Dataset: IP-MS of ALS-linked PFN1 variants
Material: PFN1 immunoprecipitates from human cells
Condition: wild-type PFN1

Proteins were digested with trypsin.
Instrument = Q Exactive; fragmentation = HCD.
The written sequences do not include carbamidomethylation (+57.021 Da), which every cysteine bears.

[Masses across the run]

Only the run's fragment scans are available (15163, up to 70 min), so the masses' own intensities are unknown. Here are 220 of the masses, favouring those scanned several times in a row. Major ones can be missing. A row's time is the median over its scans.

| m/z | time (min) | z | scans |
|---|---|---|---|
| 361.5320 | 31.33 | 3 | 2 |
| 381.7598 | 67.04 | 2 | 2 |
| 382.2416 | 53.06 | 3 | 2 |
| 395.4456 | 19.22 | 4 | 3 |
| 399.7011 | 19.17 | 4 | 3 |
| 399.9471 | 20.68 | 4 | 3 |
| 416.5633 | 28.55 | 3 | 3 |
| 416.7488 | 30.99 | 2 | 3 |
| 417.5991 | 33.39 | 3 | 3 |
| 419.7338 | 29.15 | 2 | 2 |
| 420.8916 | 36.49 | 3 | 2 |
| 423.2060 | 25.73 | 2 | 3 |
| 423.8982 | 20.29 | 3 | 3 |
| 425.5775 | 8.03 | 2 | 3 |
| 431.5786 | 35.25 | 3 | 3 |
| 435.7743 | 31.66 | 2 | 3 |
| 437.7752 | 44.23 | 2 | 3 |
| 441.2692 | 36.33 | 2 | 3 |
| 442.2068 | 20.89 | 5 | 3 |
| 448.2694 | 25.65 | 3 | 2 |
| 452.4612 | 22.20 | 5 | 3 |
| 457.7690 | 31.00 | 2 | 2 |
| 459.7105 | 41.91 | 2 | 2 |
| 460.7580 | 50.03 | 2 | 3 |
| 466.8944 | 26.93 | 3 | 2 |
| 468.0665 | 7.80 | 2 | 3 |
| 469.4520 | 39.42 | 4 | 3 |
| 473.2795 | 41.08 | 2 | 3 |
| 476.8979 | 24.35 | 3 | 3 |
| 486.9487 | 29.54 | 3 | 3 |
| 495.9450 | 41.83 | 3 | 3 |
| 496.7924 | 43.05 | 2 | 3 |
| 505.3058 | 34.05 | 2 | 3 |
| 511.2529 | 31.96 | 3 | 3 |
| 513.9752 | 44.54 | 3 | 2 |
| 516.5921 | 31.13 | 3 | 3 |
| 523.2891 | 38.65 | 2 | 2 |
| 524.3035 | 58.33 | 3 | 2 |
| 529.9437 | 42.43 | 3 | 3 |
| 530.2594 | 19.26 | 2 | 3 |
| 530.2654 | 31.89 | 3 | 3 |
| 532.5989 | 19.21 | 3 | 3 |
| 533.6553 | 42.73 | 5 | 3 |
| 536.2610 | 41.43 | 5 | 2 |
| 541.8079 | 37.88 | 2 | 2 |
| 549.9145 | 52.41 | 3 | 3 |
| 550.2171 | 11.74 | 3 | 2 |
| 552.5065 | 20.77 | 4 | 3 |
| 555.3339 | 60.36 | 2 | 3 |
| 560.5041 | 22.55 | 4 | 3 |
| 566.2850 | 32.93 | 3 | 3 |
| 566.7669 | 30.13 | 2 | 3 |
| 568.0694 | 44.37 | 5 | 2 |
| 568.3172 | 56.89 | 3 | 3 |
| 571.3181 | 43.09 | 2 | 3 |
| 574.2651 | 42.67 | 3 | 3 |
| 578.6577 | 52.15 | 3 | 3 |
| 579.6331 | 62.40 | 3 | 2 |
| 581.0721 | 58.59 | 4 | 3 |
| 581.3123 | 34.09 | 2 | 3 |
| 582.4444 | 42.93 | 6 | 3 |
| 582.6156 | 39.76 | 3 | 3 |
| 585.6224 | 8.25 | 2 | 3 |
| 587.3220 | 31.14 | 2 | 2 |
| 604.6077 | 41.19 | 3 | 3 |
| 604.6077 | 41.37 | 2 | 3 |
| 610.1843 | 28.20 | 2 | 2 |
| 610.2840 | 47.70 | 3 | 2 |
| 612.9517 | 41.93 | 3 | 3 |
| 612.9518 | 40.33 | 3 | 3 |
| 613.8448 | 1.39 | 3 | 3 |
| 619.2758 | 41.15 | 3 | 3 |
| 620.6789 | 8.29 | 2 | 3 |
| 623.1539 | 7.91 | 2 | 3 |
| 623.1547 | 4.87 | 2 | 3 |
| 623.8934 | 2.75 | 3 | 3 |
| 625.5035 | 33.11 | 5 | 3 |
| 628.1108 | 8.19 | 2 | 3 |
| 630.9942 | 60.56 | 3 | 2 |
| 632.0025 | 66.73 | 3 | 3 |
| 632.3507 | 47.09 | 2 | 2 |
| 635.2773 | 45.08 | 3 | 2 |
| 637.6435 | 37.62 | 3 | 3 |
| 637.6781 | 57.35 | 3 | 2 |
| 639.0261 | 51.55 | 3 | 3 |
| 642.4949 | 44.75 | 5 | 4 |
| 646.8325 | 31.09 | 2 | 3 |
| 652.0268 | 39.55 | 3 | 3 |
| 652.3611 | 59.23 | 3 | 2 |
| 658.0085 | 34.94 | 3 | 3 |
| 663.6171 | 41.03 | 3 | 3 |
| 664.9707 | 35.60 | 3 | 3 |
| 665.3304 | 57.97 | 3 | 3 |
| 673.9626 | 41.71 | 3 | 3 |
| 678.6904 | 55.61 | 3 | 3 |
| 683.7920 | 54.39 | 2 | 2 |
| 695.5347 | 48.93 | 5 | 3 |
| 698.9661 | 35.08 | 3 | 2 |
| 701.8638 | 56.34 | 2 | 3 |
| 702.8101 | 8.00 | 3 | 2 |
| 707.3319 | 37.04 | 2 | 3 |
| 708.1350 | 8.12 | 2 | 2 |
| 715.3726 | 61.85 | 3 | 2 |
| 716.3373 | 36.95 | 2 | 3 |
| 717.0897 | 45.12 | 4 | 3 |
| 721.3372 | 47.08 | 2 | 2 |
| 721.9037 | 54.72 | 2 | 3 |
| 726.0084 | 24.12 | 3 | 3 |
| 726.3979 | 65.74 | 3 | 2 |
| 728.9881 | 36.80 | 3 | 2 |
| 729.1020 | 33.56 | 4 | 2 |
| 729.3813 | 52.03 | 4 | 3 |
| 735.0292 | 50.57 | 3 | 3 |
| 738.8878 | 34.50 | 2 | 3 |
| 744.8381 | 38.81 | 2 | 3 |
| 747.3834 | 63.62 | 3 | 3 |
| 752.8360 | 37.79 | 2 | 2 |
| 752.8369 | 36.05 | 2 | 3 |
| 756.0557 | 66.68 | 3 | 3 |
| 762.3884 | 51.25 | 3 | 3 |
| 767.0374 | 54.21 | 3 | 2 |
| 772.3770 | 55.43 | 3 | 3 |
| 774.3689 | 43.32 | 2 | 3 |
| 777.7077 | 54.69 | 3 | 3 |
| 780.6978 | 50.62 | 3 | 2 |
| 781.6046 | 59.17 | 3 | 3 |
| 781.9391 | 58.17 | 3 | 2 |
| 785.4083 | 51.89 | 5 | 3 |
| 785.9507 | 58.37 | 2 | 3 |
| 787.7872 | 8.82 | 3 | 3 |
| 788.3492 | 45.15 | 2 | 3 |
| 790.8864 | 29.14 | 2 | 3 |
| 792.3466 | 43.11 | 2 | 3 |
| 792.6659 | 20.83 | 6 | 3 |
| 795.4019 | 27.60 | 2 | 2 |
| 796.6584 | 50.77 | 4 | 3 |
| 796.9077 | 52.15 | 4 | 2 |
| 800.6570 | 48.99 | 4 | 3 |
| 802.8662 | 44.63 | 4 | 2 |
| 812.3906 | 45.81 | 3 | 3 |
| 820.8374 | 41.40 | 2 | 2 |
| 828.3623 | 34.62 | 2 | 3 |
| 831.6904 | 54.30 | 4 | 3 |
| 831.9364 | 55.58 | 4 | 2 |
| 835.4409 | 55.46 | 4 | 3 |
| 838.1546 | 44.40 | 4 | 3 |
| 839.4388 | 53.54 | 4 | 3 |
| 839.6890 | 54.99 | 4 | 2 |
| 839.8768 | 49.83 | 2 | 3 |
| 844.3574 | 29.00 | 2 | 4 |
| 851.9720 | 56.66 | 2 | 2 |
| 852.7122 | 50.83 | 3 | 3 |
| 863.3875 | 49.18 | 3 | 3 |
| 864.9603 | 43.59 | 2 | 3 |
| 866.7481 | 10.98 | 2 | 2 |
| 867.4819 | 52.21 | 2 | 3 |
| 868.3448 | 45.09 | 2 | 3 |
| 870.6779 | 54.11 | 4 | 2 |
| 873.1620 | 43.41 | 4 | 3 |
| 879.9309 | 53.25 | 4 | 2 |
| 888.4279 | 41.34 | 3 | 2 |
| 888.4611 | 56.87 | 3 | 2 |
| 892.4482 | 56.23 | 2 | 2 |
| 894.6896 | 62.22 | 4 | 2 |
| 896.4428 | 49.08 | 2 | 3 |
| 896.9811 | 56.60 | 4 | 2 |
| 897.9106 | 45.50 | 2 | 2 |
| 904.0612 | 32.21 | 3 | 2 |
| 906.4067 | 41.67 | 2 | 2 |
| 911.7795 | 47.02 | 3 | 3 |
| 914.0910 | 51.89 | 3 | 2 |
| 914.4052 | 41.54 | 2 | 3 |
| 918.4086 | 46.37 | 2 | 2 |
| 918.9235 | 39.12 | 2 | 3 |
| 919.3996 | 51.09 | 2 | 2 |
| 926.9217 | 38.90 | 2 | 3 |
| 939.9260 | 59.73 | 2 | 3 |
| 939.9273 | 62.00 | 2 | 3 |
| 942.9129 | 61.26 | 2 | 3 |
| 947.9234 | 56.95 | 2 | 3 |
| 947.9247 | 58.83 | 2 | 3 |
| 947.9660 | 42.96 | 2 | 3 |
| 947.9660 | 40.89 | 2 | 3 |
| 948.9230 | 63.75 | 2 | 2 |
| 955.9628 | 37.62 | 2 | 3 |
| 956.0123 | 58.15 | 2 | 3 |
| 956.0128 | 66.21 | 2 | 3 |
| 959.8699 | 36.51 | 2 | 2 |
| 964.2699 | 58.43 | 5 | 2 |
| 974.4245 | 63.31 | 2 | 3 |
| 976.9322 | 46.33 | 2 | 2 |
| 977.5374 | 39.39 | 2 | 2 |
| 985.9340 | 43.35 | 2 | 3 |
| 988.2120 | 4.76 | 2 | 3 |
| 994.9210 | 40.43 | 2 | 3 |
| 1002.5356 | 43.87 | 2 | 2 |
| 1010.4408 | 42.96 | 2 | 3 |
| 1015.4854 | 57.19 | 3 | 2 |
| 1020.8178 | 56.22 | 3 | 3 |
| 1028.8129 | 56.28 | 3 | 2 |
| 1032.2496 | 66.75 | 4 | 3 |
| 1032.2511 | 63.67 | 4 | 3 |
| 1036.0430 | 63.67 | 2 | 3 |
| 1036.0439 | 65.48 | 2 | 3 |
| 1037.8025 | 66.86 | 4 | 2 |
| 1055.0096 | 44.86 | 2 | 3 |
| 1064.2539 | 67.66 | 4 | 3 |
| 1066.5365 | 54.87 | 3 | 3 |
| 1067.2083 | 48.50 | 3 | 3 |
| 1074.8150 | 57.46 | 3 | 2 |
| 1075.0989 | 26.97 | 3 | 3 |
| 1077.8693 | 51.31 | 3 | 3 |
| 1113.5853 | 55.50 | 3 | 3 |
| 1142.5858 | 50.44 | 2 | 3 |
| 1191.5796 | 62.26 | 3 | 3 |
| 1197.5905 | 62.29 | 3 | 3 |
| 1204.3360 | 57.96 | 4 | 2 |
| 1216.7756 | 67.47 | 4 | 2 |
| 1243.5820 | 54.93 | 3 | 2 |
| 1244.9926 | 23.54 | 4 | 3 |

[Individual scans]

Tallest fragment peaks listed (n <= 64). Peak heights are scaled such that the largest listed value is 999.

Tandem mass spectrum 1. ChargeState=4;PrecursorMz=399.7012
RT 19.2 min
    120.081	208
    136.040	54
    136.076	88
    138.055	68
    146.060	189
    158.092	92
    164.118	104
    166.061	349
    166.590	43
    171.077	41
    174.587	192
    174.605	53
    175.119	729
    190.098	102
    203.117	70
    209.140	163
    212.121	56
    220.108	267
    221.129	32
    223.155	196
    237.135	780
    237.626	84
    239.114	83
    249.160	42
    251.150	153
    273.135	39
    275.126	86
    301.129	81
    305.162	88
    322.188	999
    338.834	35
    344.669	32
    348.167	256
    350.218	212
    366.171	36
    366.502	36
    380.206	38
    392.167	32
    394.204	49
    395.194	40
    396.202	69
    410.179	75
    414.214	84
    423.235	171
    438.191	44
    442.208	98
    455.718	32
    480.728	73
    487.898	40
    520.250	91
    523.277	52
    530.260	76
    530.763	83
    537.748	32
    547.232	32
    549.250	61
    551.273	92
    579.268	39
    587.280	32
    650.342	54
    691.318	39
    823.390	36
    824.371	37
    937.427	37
Putative IDs:
1) VHIYHHTGNNTFR, probability 99%
From: Protein enabled homolog (ENAH, Q8N8S7)
Ion assignments: 120.081 = immonium F; 136.076 = immonium Y; 158.092 = y1-NH3+; 175.119 = y1+; 203.117 = y3-H2O++; 209.140 = a2+; 212.121 = y3++; 223.155 = int. HI-CO; 237.135 = b2+; 239.114 = int. HT; 251.150 = int. HI; 273.135 = int. YH-CO; 275.126 = int. HH; 301.129 = int. YH; 305.162 = y2-NH3+; 322.188 = y2+; 350.218 = b3+; 394.204 = b6++; 410.179 = int. HTGN; 414.214 = int. HIY; 423.235 = y3+; 438.191 = int. YHH; 520.250 = y4-NH3+; 530.260 = b9++; 530.763 = b9++ isotope; 551.273 = int. HIYH; 587.280 = b10++; 650.342 = b5+; 691.318 = y6-NH3+

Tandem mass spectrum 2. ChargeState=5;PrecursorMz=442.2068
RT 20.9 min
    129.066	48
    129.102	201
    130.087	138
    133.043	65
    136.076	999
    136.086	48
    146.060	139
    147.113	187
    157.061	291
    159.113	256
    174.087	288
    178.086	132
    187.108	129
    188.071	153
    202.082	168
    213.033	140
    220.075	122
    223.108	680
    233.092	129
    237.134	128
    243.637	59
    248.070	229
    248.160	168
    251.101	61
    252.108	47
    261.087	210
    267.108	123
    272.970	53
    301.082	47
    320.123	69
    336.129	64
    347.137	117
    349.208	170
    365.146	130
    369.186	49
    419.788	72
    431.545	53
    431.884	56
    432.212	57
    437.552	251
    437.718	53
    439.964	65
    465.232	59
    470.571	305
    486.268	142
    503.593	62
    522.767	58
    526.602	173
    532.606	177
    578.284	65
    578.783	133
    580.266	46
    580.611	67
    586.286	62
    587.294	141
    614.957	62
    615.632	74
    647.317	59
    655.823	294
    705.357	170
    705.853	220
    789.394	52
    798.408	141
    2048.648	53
Putative IDs:
1) NSYSCSVVHEGLHNHHTTK, probability 99%
Ion assignments: 129.102 = y1-H2O+; 130.087 = y1-NH3+; 133.043 = immonium C(cam); 136.076 = immonium Y; 147.113 = y1+; 159.113 = int. SV-CO; 174.087 = a2+; 187.108 = int. SV; 202.082 = b2+; 220.075 = int. SC-CO; 223.108 = int. SY-CO; 233.092 = int. SY-H2O; 237.134 = int. VH; 243.637 = y4++; 248.070 = int. SC; 248.160 = y2+; 251.101 = int. SY; 252.108 = int. HN; 267.108 = int. HE; 347.137 = b3-H2O+; 349.208 = y3+; 365.146 = b3+; 369.186 = y6++; 437.552 = y11+++; 437.718 = y7++; 470.571 = y12+++; 486.268 = y4+; 503.593 = y13+++; 522.767 = y9++; 532.606 = y14+++; 578.284 = y10-H2O++; 578.783 = y10-NH3++; 587.294 = y10++; 614.957 = y16+++; 647.317 = y11-NH3++; 655.823 = y11++; 705.357 = y12++; 705.853 = y12++ isotope; 789.394 = y14-H2O++; 798.408 = y14++

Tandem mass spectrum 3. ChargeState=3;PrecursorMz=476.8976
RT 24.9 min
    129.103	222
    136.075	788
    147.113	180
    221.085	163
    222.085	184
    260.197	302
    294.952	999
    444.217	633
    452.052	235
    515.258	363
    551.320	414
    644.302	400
Putative IDs:
1) SRAEAESM(ox)YQIK, probability 99%
From: Keratin, type II cytoskeletal 8 (KRT8, P05787) (or a close relative)
Ion assignments: 129.103 = y1-H2O+; 136.075 = immonium Y; 147.113 = y1+; 260.197 = y2+; 444.217 = b4+; 515.258 = b5+; 551.320 = y4+; 644.302 = b6+

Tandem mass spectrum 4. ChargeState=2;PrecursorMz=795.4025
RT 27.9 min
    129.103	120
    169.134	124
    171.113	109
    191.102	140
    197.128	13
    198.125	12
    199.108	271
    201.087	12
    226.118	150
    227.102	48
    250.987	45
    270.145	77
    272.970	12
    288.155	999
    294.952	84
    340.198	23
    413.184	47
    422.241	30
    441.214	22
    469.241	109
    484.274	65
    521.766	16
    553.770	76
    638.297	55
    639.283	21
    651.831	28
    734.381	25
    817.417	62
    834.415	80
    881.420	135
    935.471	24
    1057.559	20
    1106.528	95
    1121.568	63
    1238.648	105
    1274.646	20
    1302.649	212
Putative IDs:
1) GGKPEPPAM(ox)PQPVPTA, probability 90%
From: Small ribosomal subunit protein uS3 (RPS3, P23396)
Ion assignments: 169.134 = int. PV-CO; 171.113 = int. PT-CO; 191.102 = y2+; 197.128 = int. PV; 199.108 = int. PT; 226.118 = b3-NH3+; 227.102 = int. PE; 270.145 = y3-H2O+; 288.155 = y3+; 340.198 = b4+; 413.184 = int. PPAM(ox); 422.241 = int. PQPV; 441.214 = b9++; 469.241 = b5+; 484.274 = y5+; 553.770 = b11++; 638.297 = int. PPAM(ox)PQ; 639.283 = int. PEPPAM(ox); 651.831 = b13++; 734.381 = b8+; 817.417 = b9-CH4SO+; 881.420 = b9+; 1106.528 = b11+; 1121.568 = y11+; 1238.648 = b13-CH4SO+; 1302.649 = b13+

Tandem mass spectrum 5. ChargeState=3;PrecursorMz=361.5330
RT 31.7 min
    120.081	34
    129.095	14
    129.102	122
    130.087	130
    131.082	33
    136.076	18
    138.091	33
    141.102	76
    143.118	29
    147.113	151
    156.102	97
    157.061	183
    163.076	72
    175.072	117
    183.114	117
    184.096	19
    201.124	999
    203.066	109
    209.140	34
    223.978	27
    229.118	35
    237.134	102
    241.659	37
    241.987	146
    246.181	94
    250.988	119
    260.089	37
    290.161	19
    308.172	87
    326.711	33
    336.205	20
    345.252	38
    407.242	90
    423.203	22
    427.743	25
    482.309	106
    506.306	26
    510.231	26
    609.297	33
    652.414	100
Putative IDs:
1) DLSDGIHVVK, probability 99%
From: Cytoskeleton-associated protein 4 (CKAP4, Q07065)
Ion assignments: 129.102 = y1-H2O+; 130.087 = y1-NH3+; 147.113 = y1+; 175.072 = int. SD-CO; 201.124 = a2+; 203.066 = int. SD; 209.140 = int. HV-CO; 229.118 = b2+; 237.134 = int. HV; 241.659 = y4++; 246.181 = y2+; 260.089 = int. SDG; 308.172 = int. GIH; 326.711 = y6++; 336.205 = int. HVV; 345.252 = y3+; 407.242 = int. GIHV; 423.203 = int. DGIH; 427.743 = y8++; 482.309 = y4+; 652.414 = y6+

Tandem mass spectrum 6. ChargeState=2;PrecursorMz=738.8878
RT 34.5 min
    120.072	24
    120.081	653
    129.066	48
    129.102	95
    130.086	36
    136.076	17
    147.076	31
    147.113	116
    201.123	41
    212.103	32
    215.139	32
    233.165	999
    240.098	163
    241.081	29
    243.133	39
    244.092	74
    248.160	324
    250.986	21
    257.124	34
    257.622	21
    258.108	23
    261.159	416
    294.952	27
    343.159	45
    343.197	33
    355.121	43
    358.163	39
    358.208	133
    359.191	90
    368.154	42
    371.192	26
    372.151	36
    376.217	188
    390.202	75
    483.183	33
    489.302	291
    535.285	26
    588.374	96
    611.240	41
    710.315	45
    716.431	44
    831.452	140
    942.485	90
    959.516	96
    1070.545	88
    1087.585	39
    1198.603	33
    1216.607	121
Putative IDs:
1) FLEQQNQVLETK, probability 99%
From: Keratin, type II cytoskeletal 73 (KRT73, Q86Y46) (or a close relative), a common contaminant
Ion assignments: 120.081 = immonium F; 129.102 = y1-H2O+; 130.086 = y1-NH3+; 147.113 = y1+; 215.139 = int. LE-CO; 233.165 = a2+; 240.098 = int. EQ-H2O; 243.133 = int. LE; 248.160 = y2+; 257.124 = int. QQ; 258.108 = int. EQ; 261.159 = b2+; 359.191 = y3-H2O+; 371.192 = int. LEQ; 390.202 = b3+; 535.285 = y9-H2O++; 831.452 = y7+; 942.485 = y8-NH3+; 959.516 = y8+; 1070.545 = y9-NH3+; 1198.603 = y10-H2O+; 1216.607 = y10+

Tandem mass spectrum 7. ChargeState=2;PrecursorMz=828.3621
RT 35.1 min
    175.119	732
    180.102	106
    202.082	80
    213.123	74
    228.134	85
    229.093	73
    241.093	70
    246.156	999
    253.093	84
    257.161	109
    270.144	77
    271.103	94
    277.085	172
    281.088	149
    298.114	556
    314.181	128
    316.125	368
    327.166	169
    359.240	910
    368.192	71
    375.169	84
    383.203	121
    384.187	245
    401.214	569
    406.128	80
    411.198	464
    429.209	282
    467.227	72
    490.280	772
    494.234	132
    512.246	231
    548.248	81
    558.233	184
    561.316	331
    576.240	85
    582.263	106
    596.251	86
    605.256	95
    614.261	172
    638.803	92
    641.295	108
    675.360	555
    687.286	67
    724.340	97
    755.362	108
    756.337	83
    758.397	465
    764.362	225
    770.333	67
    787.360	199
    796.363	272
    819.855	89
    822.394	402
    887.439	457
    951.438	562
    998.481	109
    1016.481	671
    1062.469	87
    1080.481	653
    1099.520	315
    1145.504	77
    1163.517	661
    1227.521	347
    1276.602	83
Putative IDs:
1) SGGGGLM(ox)EEM(ox)NAMLAR, probability 99%
From: Vasodilator-stimulated phosphoprotein (VASP, P50552)
Ion assignments: 175.119 = y1+; 202.082 = b3+; 228.134 = int. GGL; 229.093 = int. GGGG; 241.093 = b4-H2O+; 246.156 = y2+; 277.085 = int. M(ox)E; 298.114 = b5-H2O+; 316.125 = b5+; 359.240 = y3+; 375.169 = int. GGLM(ox); 401.214 = a6+; 406.128 = int. M(ox)EE; 411.198 = b6-H2O+; 429.209 = b6+; 490.280 = y4+; 512.246 = b7-CH4SO+; 548.248 = a7+; 558.233 = b7-H2O+; 561.316 = y5+; 576.240 = b7+; 582.263 = y10-CH4SO++; 605.256 = y10-H2O++; 614.261 = y10++; 675.360 = y6+; 724.340 = y14-CH4SO++; 756.337 = y14++; 758.397 = y7-CH4SO+; 770.333 = b9-CH4SO+; 796.363 = precursor-CH4SO++; 819.855 = precursor-NH3++; 822.394 = y7+; 887.439 = y8-CH4SO+; 951.438 = y8+; 1016.481 = y9-CH4SO+; 1062.469 = y9-H2O+; 1080.481 = y9+; 1163.517 = y10-CH4SO+; 1227.521 = y10+; 1276.602 = y11-CH4SO+

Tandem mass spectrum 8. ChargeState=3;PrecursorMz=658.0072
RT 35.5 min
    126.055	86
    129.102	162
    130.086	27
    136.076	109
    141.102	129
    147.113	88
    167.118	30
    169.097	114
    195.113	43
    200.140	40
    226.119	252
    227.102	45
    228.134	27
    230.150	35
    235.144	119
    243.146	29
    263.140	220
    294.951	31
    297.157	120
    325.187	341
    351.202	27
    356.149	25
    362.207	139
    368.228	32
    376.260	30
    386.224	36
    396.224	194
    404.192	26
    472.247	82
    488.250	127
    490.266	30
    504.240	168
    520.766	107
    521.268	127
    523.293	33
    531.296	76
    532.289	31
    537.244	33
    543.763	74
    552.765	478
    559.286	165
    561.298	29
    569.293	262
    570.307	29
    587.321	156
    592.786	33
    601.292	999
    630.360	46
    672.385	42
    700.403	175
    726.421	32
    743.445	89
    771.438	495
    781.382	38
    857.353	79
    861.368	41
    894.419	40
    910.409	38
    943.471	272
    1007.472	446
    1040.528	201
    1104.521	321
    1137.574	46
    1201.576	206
Putative IDs:
1) APQVYVLPPPEEEM(ox)TKK, probability 99%
Ion assignments: 129.102 = y1-H2O+; 130.086 = y1-NH3+; 136.076 = immonium Y; 141.102 = a2+; 147.113 = y1+; 167.118 = int. PP-CO; 169.097 = b2+; 195.113 = int. PP; 200.140 = int. QV-CO; 226.119 = int. PQ; 227.102 = int. PE; 228.134 = int. QV; 230.150 = int. TK; 235.144 = int. VY-CO; 263.140 = int. VY; 297.157 = b3+; 325.187 = int. PQV; 362.207 = int. VYV; 368.228 = a4+; 376.260 = y3+; 396.224 = b4+; 488.250 = int. PQVY; 490.266 = int. QVYV; 504.240 = y8++; 520.766 = y9-CH4SO++; 521.268 = y9-CH4SO++ isotope; 523.293 = y4+; 531.296 = a5+; 543.763 = y9-H2O++; 552.765 = y9++; 559.286 = b5+; 569.293 = y10-CH4SO++; 587.321 = int. PQVYV; 592.786 = y10-NH3++; 601.292 = y10++; 700.403 = int. PQVYVL; 743.445 = a7+; 771.438 = b7+; 781.382 = y6+; 910.409 = y7+; 943.471 = y8-CH4SO+; 1007.472 = y8+; 1040.528 = y9-CH4SO+; 1104.521 = y9+; 1137.574 = y10-CH4SO+; 1201.576 = y10+

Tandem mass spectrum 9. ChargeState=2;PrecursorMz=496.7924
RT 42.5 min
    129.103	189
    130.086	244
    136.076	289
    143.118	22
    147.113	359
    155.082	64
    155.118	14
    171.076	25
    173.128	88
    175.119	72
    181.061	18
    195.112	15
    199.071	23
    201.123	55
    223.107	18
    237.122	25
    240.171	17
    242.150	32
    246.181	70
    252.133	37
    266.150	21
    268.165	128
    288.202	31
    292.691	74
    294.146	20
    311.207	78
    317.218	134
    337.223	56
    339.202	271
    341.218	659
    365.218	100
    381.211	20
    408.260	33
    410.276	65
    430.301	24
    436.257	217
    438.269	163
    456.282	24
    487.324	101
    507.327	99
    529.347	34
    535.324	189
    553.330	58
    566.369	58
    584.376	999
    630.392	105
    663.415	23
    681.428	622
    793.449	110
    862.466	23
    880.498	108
Putative IDs:
1) (pyro)-QSLPPGLAVK, probability 99%
From: Large ribosomal subunit protein eL38 (RPL38, P63173)
Ion assignments: 129.103 = y1-H2O+; 130.086 = y1-NH3+; 147.113 = y1+; 155.082 = int. PG; 171.076 = a2+; 173.128 = int. SL-CO; 181.061 = b2-H2O+; 195.112 = int. PP; 199.071 = b2+; 201.123 = int. SL; 242.150 = int. GLA; 246.181 = y2+; 252.133 = int. PPG; 268.165 = int. PGL; 292.691 = y6++; 294.146 = b3-H2O+; 317.218 = y3+; 339.202 = int. PGLA; 341.218 = y7++; 365.218 = int. LPPG; 430.301 = y4+; 436.257 = int. PPGLA; 438.269 = int. PGLAV; 487.324 = y5+; 535.324 = int. PPGLAV; 584.376 = y6+; 681.428 = y7+

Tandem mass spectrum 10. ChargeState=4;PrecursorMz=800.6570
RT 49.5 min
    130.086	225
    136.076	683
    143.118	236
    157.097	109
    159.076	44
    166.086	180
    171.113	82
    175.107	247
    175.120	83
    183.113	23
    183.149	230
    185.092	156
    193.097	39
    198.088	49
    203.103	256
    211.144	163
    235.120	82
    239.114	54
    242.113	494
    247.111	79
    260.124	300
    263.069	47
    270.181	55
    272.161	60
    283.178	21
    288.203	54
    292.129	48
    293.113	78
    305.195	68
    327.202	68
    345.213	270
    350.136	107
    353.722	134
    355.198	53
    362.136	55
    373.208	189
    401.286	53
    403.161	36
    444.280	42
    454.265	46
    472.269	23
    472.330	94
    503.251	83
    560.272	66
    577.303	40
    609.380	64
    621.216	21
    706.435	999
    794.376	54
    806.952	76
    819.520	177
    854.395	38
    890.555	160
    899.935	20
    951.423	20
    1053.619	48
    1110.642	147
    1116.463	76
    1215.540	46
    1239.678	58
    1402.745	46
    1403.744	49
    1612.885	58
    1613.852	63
Putative IDs:
1) TTGIVM(ox)DSGDGVTHTVPIYEGYALPHAILR, probability 99%
From: Actin, cytoplasmic 1 (ACTB, P60709) (or a close relative)
Ion assignments: 136.076 = immonium Y; 143.118 = int. GI-CO; 157.097 = int. GV; 159.076 = int. TG; 171.113 = int. GI; 175.107 = a2+; 175.120 = y1+; 183.149 = int. PI-CO; 185.092 = b2-H2O+; 203.103 = b2+; 211.144 = int. PI; 235.120 = int. PH; 239.114 = int. TH; 242.113 = b3-H2O+; 247.111 = int. VM(ox); 260.124 = b3+; 263.069 = int. M(ox)D; 270.181 = int. GIV; 272.161 = int. TGI; 288.203 = y2+; 292.129 = int. GYA; 293.113 = int. YE; 305.195 = y5++; 345.213 = a4+; 350.136 = int. YEG; 353.722 = y6++; 355.198 = b4-H2O+; 362.136 = int. VM(ox)D; 373.208 = b4+; 401.286 = y3+; 454.265 = b5-H2O+; 503.251 = int. PIYE; 560.272 = int. PIYEG; 609.380 = y5+; 706.435 = y6+; 794.376 = b16++; 806.952 = y14++; 819.520 = y7+; 890.555 = y8+; 1053.619 = y9+; 1110.642 = y10+; 1239.678 = y11+; 1402.745 = y12+; 1403.744 = y12+ isotope; 1612.885 = y14+

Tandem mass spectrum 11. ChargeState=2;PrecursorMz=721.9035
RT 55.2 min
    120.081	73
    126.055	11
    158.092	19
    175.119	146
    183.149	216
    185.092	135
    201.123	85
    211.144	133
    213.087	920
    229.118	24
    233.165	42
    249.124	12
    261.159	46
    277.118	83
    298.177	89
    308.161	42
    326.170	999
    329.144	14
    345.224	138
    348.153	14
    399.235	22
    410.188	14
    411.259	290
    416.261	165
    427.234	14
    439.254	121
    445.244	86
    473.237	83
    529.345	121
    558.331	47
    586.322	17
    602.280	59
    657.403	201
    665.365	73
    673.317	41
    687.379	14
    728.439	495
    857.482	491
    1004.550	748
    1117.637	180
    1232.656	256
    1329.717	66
Putative IDs:
1) LPDIFEAQIAGLR, probability 99%
From: Keratin, type II cytoskeletal 7 (KRT7, P08729) (or a close relative)
Ion assignments: 120.081 = immonium F; 158.092 = y1-NH3+; 175.119 = y1+; 183.149 = a2+; 185.092 = int. PD-CO; 201.123 = int. DI-CO; 211.144 = b2+; 213.087 = int. PD; 229.118 = int. DI; 233.165 = int. IF-CO; 249.124 = int. FE-CO; 261.159 = int. IF; 277.118 = int. FE; 298.177 = a3+; 308.161 = b3-H2O+; 326.170 = b3+; 329.144 = int. EAQ; 345.224 = y3+; 348.153 = int. FEA; 399.235 = y4-NH3+; 411.259 = a4+; 416.261 = y4+; 439.254 = b4+; 473.237 = int. PDIF; 529.345 = y5+; 558.331 = a5+; 586.322 = b5+; 602.280 = int. PDIFE; 657.403 = y6+; 665.365 = y12++; 673.317 = int. PDIFEA; 728.439 = y7+; 857.482 = y8+; 1004.550 = y9+; 1117.637 = y10+; 1232.656 = y11+; 1329.717 = y12+

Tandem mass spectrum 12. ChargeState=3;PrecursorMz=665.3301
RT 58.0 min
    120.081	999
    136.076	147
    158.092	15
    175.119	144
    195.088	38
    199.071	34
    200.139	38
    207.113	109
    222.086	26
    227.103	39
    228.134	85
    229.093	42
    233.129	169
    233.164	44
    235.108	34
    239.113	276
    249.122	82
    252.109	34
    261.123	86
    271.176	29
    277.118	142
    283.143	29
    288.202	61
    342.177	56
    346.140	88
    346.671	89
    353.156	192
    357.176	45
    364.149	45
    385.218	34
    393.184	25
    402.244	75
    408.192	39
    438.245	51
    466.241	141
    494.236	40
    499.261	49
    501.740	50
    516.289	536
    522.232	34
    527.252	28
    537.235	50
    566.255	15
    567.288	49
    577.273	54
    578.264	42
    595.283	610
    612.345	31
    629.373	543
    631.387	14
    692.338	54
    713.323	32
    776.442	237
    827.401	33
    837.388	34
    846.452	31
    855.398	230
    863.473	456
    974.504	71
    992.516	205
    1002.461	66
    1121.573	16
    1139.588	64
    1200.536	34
Putative IDs:
1) THNLEPYFESFINNLR, probability 99%
From: Keratin, type II cytoskeletal 1 (KRT1, P04264) (or a close relative), a common contaminant
Ion assignments: 120.081 = immonium F; 136.076 = immonium Y; 158.092 = y1-NH3+; 175.119 = y1+; 200.139 = int. NL-CO; 207.113 = int. SF-CO; 227.103 = int. EP; 228.134 = int. NL; 229.093 = int. NN; 233.129 = int. PY-CO; 235.108 = int. SF; 239.113 = b2+; 249.122 = int. FE-CO; 252.109 = int. HN; 261.123 = int. PY; 271.176 = y2-NH3+; 277.118 = int. FE; 288.202 = y2+; 342.177 = int. INN; 346.140 = int. FES-H2O; 346.671 = b6++; 353.156 = b3+; 357.176 = int. NLE; 364.149 = int. FES; 385.218 = y3-NH3+; 402.244 = y3+; 408.192 = int. PYF; 438.245 = a4+; 466.241 = b4+; 494.236 = int. HNLE; 499.261 = y4-NH3+; 501.740 = b8++; 516.289 = y4+; 537.235 = int. EPYF; 566.255 = b9++; 567.288 = a5+; 577.273 = b5-H2O+; 595.283 = b5+; 612.345 = y5-NH3+; 629.373 = y5+; 692.338 = b6+; 776.442 = y6+; 827.401 = a7+; 837.388 = b7-H2O+; 846.452 = y7-NH3+; 855.398 = b7+; 863.473 = y7+; 974.504 = y8-H2O+; 992.516 = y8+; 1002.461 = b8+; 1121.573 = y9-H2O+; 1139.588 = y9+; 1200.536 = b10-H2O+

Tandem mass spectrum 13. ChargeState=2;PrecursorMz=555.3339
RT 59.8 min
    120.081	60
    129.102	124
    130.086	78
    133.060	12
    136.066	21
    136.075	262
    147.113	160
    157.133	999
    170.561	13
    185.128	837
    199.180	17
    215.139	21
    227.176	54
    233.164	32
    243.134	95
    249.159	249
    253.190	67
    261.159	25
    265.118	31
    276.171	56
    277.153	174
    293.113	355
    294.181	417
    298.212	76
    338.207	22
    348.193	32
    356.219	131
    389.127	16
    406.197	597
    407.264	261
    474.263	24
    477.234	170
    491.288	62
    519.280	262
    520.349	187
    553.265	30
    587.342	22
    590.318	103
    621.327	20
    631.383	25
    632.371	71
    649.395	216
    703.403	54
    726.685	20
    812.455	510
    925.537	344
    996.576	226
Putative IDs:
1) IAIYELLFK, probability 99%
From: Small ribosomal subunit protein eS10 (RPS10, P46783)
Ion assignments: 120.081 = immonium F; 129.102 = y1-H2O+; 130.086 = y1-NH3+; 136.075 = immonium Y; 147.113 = y1+; 157.133 = a2+; 185.128 = b2+; 199.180 = int. LL-CO; 215.139 = int. EL-CO; 227.176 = int. LL; 233.164 = int. LF-CO; 243.134 = int. EL; 261.159 = int. LF; 265.118 = int. YE-CO; 276.171 = y2-H2O+; 277.153 = y2-NH3+; 293.113 = int. YE; 294.181 = y2+; 298.212 = b3+; 338.207 = int. ELL-H2O; 348.193 = int. AIY; 356.219 = int. ELL; 406.197 = int. IYE; 407.264 = y3+; 477.234 = int. AIYE; 519.280 = int. IYEL; 520.349 = y4+; 590.318 = b5+; 631.383 = y5-H2O+; 632.371 = y5-NH3+; 649.395 = y5+; 703.403 = b6+; 812.455 = y6+; 925.537 = y7+; 996.576 = y8+

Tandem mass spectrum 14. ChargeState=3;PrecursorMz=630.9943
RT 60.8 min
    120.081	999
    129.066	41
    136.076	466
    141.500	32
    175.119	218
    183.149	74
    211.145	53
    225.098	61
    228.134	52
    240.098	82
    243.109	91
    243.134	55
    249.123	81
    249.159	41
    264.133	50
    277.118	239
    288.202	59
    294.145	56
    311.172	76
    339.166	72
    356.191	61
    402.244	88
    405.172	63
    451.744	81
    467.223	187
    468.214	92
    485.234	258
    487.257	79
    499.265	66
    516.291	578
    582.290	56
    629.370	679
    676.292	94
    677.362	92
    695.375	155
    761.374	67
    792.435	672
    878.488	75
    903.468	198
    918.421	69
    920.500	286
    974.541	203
Putative IDs:
1) QNLEPLFEQYINNLR, probability 99%
From: Keratin, type II cytoskeletal 6A (KRT6A, P02538) (or a close relative), a common contaminant
Ion assignments: 120.081 = immonium F; 136.076 = immonium Y; 175.119 = y1+; 183.149 = int. PL-CO; 211.145 = int. PL; 225.098 = b2-H2O+; 228.134 = int. NL; 243.109 = b2+; 243.134 = int. LE; 249.123 = int. FE-CO; 277.118 = int. FE; 288.202 = y2+; 339.166 = b3-NH3+; 356.191 = b3+; 402.244 = y3+; 467.223 = b4-H2O+; 468.214 = b4-NH3+; 485.234 = b4+; 487.257 = int. EPLF; 499.265 = y4-NH3+; 516.291 = y4+; 582.290 = b5+; 629.370 = y5+; 677.362 = b6-H2O+; 695.375 = b6+; 792.435 = y6+; 903.468 = y7-NH3+; 920.500 = y7+

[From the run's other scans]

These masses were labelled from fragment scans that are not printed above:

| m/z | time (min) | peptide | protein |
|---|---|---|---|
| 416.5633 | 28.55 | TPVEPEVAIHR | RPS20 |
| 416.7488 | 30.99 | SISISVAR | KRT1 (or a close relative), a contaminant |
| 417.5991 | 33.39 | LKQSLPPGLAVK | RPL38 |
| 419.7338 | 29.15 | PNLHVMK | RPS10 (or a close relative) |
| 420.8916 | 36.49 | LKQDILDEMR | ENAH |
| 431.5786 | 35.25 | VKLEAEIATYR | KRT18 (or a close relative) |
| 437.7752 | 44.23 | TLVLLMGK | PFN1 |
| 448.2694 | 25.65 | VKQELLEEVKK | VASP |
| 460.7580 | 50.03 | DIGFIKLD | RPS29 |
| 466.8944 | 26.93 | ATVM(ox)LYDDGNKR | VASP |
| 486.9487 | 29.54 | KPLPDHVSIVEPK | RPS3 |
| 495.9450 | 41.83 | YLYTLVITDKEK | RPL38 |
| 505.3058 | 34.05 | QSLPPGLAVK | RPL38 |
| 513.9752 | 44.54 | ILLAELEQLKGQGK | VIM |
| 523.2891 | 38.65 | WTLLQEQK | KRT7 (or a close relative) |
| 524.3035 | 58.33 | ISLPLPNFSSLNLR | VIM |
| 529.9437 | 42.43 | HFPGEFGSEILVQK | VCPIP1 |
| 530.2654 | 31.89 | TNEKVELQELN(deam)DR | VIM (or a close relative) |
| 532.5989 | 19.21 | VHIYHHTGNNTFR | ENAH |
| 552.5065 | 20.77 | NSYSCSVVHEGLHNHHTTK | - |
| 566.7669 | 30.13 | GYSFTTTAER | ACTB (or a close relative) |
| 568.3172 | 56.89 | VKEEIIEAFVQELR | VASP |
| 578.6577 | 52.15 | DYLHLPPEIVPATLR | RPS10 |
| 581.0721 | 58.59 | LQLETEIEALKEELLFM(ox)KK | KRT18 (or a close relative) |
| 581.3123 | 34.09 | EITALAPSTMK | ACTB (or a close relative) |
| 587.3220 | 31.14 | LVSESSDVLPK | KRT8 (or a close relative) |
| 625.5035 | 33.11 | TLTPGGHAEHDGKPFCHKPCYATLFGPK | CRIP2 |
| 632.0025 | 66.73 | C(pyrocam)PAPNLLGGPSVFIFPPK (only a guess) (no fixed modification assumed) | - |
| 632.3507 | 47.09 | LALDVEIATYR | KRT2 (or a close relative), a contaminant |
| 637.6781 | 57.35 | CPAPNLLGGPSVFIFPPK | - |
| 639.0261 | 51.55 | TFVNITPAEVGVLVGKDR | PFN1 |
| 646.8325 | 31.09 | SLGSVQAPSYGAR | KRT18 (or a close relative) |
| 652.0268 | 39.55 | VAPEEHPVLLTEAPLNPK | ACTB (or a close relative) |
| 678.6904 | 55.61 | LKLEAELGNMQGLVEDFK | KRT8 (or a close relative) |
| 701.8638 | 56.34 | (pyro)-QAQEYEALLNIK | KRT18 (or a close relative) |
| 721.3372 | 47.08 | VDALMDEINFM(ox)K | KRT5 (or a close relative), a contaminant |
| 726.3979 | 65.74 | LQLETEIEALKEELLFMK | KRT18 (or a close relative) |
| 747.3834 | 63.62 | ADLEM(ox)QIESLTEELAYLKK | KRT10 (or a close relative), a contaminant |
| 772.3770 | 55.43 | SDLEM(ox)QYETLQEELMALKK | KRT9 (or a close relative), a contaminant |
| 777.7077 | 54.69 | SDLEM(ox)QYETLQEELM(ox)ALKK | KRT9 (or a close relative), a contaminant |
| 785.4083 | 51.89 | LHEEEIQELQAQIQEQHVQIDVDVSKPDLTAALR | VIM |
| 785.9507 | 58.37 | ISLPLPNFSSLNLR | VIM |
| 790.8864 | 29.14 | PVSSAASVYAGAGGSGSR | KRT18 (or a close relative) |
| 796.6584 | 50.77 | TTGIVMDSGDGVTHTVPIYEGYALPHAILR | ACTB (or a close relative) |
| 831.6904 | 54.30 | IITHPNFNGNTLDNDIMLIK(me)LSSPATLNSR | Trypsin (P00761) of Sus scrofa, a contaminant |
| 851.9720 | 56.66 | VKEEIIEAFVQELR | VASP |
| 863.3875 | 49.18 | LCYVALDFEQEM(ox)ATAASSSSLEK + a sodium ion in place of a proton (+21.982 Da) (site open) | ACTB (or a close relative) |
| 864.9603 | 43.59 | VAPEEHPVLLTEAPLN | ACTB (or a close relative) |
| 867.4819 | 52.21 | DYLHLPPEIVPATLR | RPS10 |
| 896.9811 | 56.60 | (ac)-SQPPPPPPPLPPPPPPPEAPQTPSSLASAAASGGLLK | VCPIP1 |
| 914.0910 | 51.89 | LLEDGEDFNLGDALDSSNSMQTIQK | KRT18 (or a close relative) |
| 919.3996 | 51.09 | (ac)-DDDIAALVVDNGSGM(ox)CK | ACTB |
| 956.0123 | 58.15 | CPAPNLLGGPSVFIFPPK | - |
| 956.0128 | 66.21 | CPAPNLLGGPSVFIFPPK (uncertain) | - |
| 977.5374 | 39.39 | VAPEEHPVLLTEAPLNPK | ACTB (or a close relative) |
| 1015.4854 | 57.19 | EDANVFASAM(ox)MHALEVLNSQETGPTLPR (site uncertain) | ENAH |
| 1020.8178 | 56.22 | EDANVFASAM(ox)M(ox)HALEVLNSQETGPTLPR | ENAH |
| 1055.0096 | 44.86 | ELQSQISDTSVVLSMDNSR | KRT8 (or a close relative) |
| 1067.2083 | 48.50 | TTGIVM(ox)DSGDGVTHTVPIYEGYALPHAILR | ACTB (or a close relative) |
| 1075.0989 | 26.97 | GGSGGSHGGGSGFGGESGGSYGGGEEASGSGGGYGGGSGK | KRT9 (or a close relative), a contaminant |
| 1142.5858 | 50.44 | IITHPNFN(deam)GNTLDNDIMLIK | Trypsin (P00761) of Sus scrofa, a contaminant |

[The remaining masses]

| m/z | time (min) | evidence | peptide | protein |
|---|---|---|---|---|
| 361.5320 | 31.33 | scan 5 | DLSDGIHVVK | CKAP4 |
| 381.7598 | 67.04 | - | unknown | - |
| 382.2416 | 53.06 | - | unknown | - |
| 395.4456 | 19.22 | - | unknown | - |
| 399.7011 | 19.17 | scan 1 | VHIYHHTGNNTFR | ENAH |
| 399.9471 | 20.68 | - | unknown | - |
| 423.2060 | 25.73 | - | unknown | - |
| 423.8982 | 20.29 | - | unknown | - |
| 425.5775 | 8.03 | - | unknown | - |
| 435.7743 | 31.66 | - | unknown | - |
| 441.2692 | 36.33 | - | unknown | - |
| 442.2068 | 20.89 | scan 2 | NSYSCSVVHEGLHNHHTTK | - |
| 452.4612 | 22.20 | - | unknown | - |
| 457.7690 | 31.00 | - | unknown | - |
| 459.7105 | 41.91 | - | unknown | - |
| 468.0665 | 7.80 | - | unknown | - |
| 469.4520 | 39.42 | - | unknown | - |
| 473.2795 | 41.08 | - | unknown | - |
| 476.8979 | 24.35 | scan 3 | SRAEAESM(ox)YQIK | KRT8 (or a close relative) |
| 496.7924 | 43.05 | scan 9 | (pyro)-QSLPPGLAVK | RPL38 |
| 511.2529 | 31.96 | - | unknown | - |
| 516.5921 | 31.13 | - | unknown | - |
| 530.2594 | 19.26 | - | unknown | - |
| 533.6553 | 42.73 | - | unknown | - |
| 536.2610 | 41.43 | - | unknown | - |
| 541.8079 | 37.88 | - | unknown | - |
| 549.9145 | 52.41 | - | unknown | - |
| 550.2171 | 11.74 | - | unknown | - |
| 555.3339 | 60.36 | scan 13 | IAIYELLFK | RPS10 |
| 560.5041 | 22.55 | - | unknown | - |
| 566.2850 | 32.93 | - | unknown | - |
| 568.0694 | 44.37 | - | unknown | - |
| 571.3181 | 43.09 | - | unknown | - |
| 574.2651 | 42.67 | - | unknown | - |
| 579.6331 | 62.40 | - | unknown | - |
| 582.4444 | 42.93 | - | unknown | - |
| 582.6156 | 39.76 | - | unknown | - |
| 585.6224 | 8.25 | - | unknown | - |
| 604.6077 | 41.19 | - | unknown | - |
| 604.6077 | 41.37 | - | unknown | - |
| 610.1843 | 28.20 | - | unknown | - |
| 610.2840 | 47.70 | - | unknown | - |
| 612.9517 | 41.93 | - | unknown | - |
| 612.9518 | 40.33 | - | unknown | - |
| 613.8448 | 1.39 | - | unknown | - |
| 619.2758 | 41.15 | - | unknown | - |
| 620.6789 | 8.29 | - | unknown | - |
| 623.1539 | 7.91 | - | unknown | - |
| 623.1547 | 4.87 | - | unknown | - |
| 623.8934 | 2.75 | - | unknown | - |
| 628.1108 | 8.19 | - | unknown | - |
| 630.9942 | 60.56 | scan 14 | QNLEPLFEQYINNLR | KRT6A (or a close relative), a contaminant |
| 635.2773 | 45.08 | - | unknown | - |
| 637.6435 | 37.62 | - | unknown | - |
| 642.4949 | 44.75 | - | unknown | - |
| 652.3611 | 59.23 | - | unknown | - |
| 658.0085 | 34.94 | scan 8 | APQVYVLPPPEEEM(ox)TKK | - |
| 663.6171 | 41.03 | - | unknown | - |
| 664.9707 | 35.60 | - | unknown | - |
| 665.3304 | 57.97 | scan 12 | THNLEPYFESFINNLR | KRT1 (or a close relative), a contaminant |
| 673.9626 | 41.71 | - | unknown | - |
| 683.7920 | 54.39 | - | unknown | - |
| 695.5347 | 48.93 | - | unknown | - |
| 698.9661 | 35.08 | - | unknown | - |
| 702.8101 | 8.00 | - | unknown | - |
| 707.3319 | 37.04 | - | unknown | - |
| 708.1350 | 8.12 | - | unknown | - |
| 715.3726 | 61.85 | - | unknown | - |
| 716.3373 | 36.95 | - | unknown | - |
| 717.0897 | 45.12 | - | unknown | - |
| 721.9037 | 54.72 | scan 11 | LPDIFEAQIAGLR | KRT7 (or a close relative) |
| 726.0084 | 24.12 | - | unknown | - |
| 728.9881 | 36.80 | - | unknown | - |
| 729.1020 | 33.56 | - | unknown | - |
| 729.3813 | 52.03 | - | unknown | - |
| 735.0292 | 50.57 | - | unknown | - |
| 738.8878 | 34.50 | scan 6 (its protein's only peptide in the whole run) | FLEQQNQVLETK | KRT73 (or a close relative), a contaminant (rests on one peptide) |
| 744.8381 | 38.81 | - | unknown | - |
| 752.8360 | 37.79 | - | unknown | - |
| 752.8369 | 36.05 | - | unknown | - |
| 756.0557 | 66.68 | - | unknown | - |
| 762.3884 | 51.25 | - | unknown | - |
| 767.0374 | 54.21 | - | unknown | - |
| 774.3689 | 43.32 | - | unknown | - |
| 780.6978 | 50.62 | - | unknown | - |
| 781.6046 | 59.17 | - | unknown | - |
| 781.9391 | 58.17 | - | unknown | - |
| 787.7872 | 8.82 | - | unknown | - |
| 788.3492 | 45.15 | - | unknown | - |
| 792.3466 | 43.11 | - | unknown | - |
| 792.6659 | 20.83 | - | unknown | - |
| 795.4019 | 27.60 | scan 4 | GGKPEPPAM(ox)PQPVPTA | RPS3 |
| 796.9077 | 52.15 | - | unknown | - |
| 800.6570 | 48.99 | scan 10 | TTGIVM(ox)DSGDGVTHTVPIYEGYALPHAILR | ACTB (or a close relative) |
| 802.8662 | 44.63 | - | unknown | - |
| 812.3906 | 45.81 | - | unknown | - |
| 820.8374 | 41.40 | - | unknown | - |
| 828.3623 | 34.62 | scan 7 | SGGGGLM(ox)EEM(ox)NAMLAR | VASP |
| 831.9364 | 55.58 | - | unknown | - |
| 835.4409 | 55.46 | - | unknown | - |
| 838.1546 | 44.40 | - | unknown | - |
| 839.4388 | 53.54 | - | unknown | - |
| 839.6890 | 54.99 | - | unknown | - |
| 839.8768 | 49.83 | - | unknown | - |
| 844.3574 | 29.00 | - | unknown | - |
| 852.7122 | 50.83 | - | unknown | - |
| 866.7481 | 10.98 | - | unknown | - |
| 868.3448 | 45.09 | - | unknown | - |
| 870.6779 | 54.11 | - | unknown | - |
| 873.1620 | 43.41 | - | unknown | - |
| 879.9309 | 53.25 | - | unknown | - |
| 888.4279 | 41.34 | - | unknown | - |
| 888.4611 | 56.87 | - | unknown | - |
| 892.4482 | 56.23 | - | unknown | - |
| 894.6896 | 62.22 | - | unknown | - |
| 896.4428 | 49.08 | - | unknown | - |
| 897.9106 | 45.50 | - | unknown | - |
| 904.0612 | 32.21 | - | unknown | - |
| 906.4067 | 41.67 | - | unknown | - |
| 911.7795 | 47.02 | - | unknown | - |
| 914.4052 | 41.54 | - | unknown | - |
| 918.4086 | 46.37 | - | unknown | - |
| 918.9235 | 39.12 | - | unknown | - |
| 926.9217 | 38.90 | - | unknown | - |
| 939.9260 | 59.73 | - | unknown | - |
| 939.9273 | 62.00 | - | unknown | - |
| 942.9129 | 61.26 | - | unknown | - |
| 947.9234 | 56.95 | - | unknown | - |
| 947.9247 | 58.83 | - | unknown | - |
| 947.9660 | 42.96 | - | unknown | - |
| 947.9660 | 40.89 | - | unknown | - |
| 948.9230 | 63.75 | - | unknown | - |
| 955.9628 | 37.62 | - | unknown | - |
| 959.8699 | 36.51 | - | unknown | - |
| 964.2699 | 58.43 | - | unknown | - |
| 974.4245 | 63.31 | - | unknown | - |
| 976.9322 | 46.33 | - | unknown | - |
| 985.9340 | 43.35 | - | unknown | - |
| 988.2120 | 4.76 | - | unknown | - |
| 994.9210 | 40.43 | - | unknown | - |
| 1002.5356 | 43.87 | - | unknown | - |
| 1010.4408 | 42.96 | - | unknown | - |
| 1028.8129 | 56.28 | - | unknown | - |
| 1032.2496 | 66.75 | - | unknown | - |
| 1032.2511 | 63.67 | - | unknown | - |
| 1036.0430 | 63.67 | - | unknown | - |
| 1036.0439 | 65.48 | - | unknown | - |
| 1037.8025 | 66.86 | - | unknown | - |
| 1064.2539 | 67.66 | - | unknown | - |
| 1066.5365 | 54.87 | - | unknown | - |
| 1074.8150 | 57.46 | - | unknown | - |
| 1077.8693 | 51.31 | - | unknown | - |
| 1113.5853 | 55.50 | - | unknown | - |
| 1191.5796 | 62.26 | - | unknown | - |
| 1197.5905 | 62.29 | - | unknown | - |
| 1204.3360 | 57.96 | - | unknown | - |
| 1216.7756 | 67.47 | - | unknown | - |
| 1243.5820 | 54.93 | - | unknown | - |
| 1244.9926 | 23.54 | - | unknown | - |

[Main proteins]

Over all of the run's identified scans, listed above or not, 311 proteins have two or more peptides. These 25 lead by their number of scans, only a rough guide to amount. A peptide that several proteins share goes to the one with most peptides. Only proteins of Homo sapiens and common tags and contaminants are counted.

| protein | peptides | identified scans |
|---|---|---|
| Actin, cytoplasmic 1 (ACTB, P60709) | 61 | 261 |
| Profilin-1 (PFN1, P07737) | 36 | 135 |
| Plectin (PLEC, Q15149) | 113 | 124 |
| Keratin, type II cytoskeletal 8 (KRT8, P05787) | 35 | 109 |
| Vimentin (VIM, P08670) | 46 | 106 |
| Protein enabled homolog (ENAH, Q8N8S7) | 32 | 99 |
| Keratin, type II cytoskeletal 1 (KRT1, P04264), a common contaminant | 33 | 90 |
| Keratin, type I cytoskeletal 18 (KRT18, P05783) | 29 | 85 |
| Keratin, type I cytoskeletal 9 (KRT9, P35527), a common contaminant | 31 | 77 |
| Vasodilator-stimulated phosphoprotein (VASP, P50552) | 19 | 77 |
| Transitional endoplasmic reticulum ATPase (VCP, P55072) | 39 | 67 |
| Trypsin (P00761, Sus scrofa), a common contaminant | 19 | 67 |
| Deubiquitinating protein VCPIP1 (VCPIP1, Q96JH7) | 42 | 59 |
| Keratin, type II cytoskeletal 7 (KRT7, P08729) | 29 | 51 |
| Keratin, type I cytoskeletal 10 (KRT10, P13645), a common contaminant | 25 | 48 |
| Albumin (ALB, P02769, Bos taurus), a common contaminant | 30 | 44 |
| Keratin, type I cytoskeletal 17 (KRT17, Q04695), a common contaminant | 21 | 40 |
| Isoform 2 of Ribonucleoprotein PTB-binding 1 (RAVER1, Q8IY67-2) | 24 | 39 |
| Gephyrin (GPHN, Q9NQX3) | 26 | 37 |
| Large ribosomal subunit protein eL38 (RPL38, P63173) | 7 | 35 |
| Keratin, type I cytoskeletal 14 (KRT14, P02533), a common contaminant | 23 | 33 |
| Protein diaphanous homolog 1 (DIAPH1, O60610) | 24 | 32 |
| Small ribosomal subunit protein uS3 (RPS3, P23396) | 16 | 32 |
| Mitogen-activated protein kinase kinase kinase 20 (MAP3K20, Q9NYL2) | 23 | 31 |
| Small ribosomal subunit protein eS10 (RPS10, P46783) | 9 | 30 |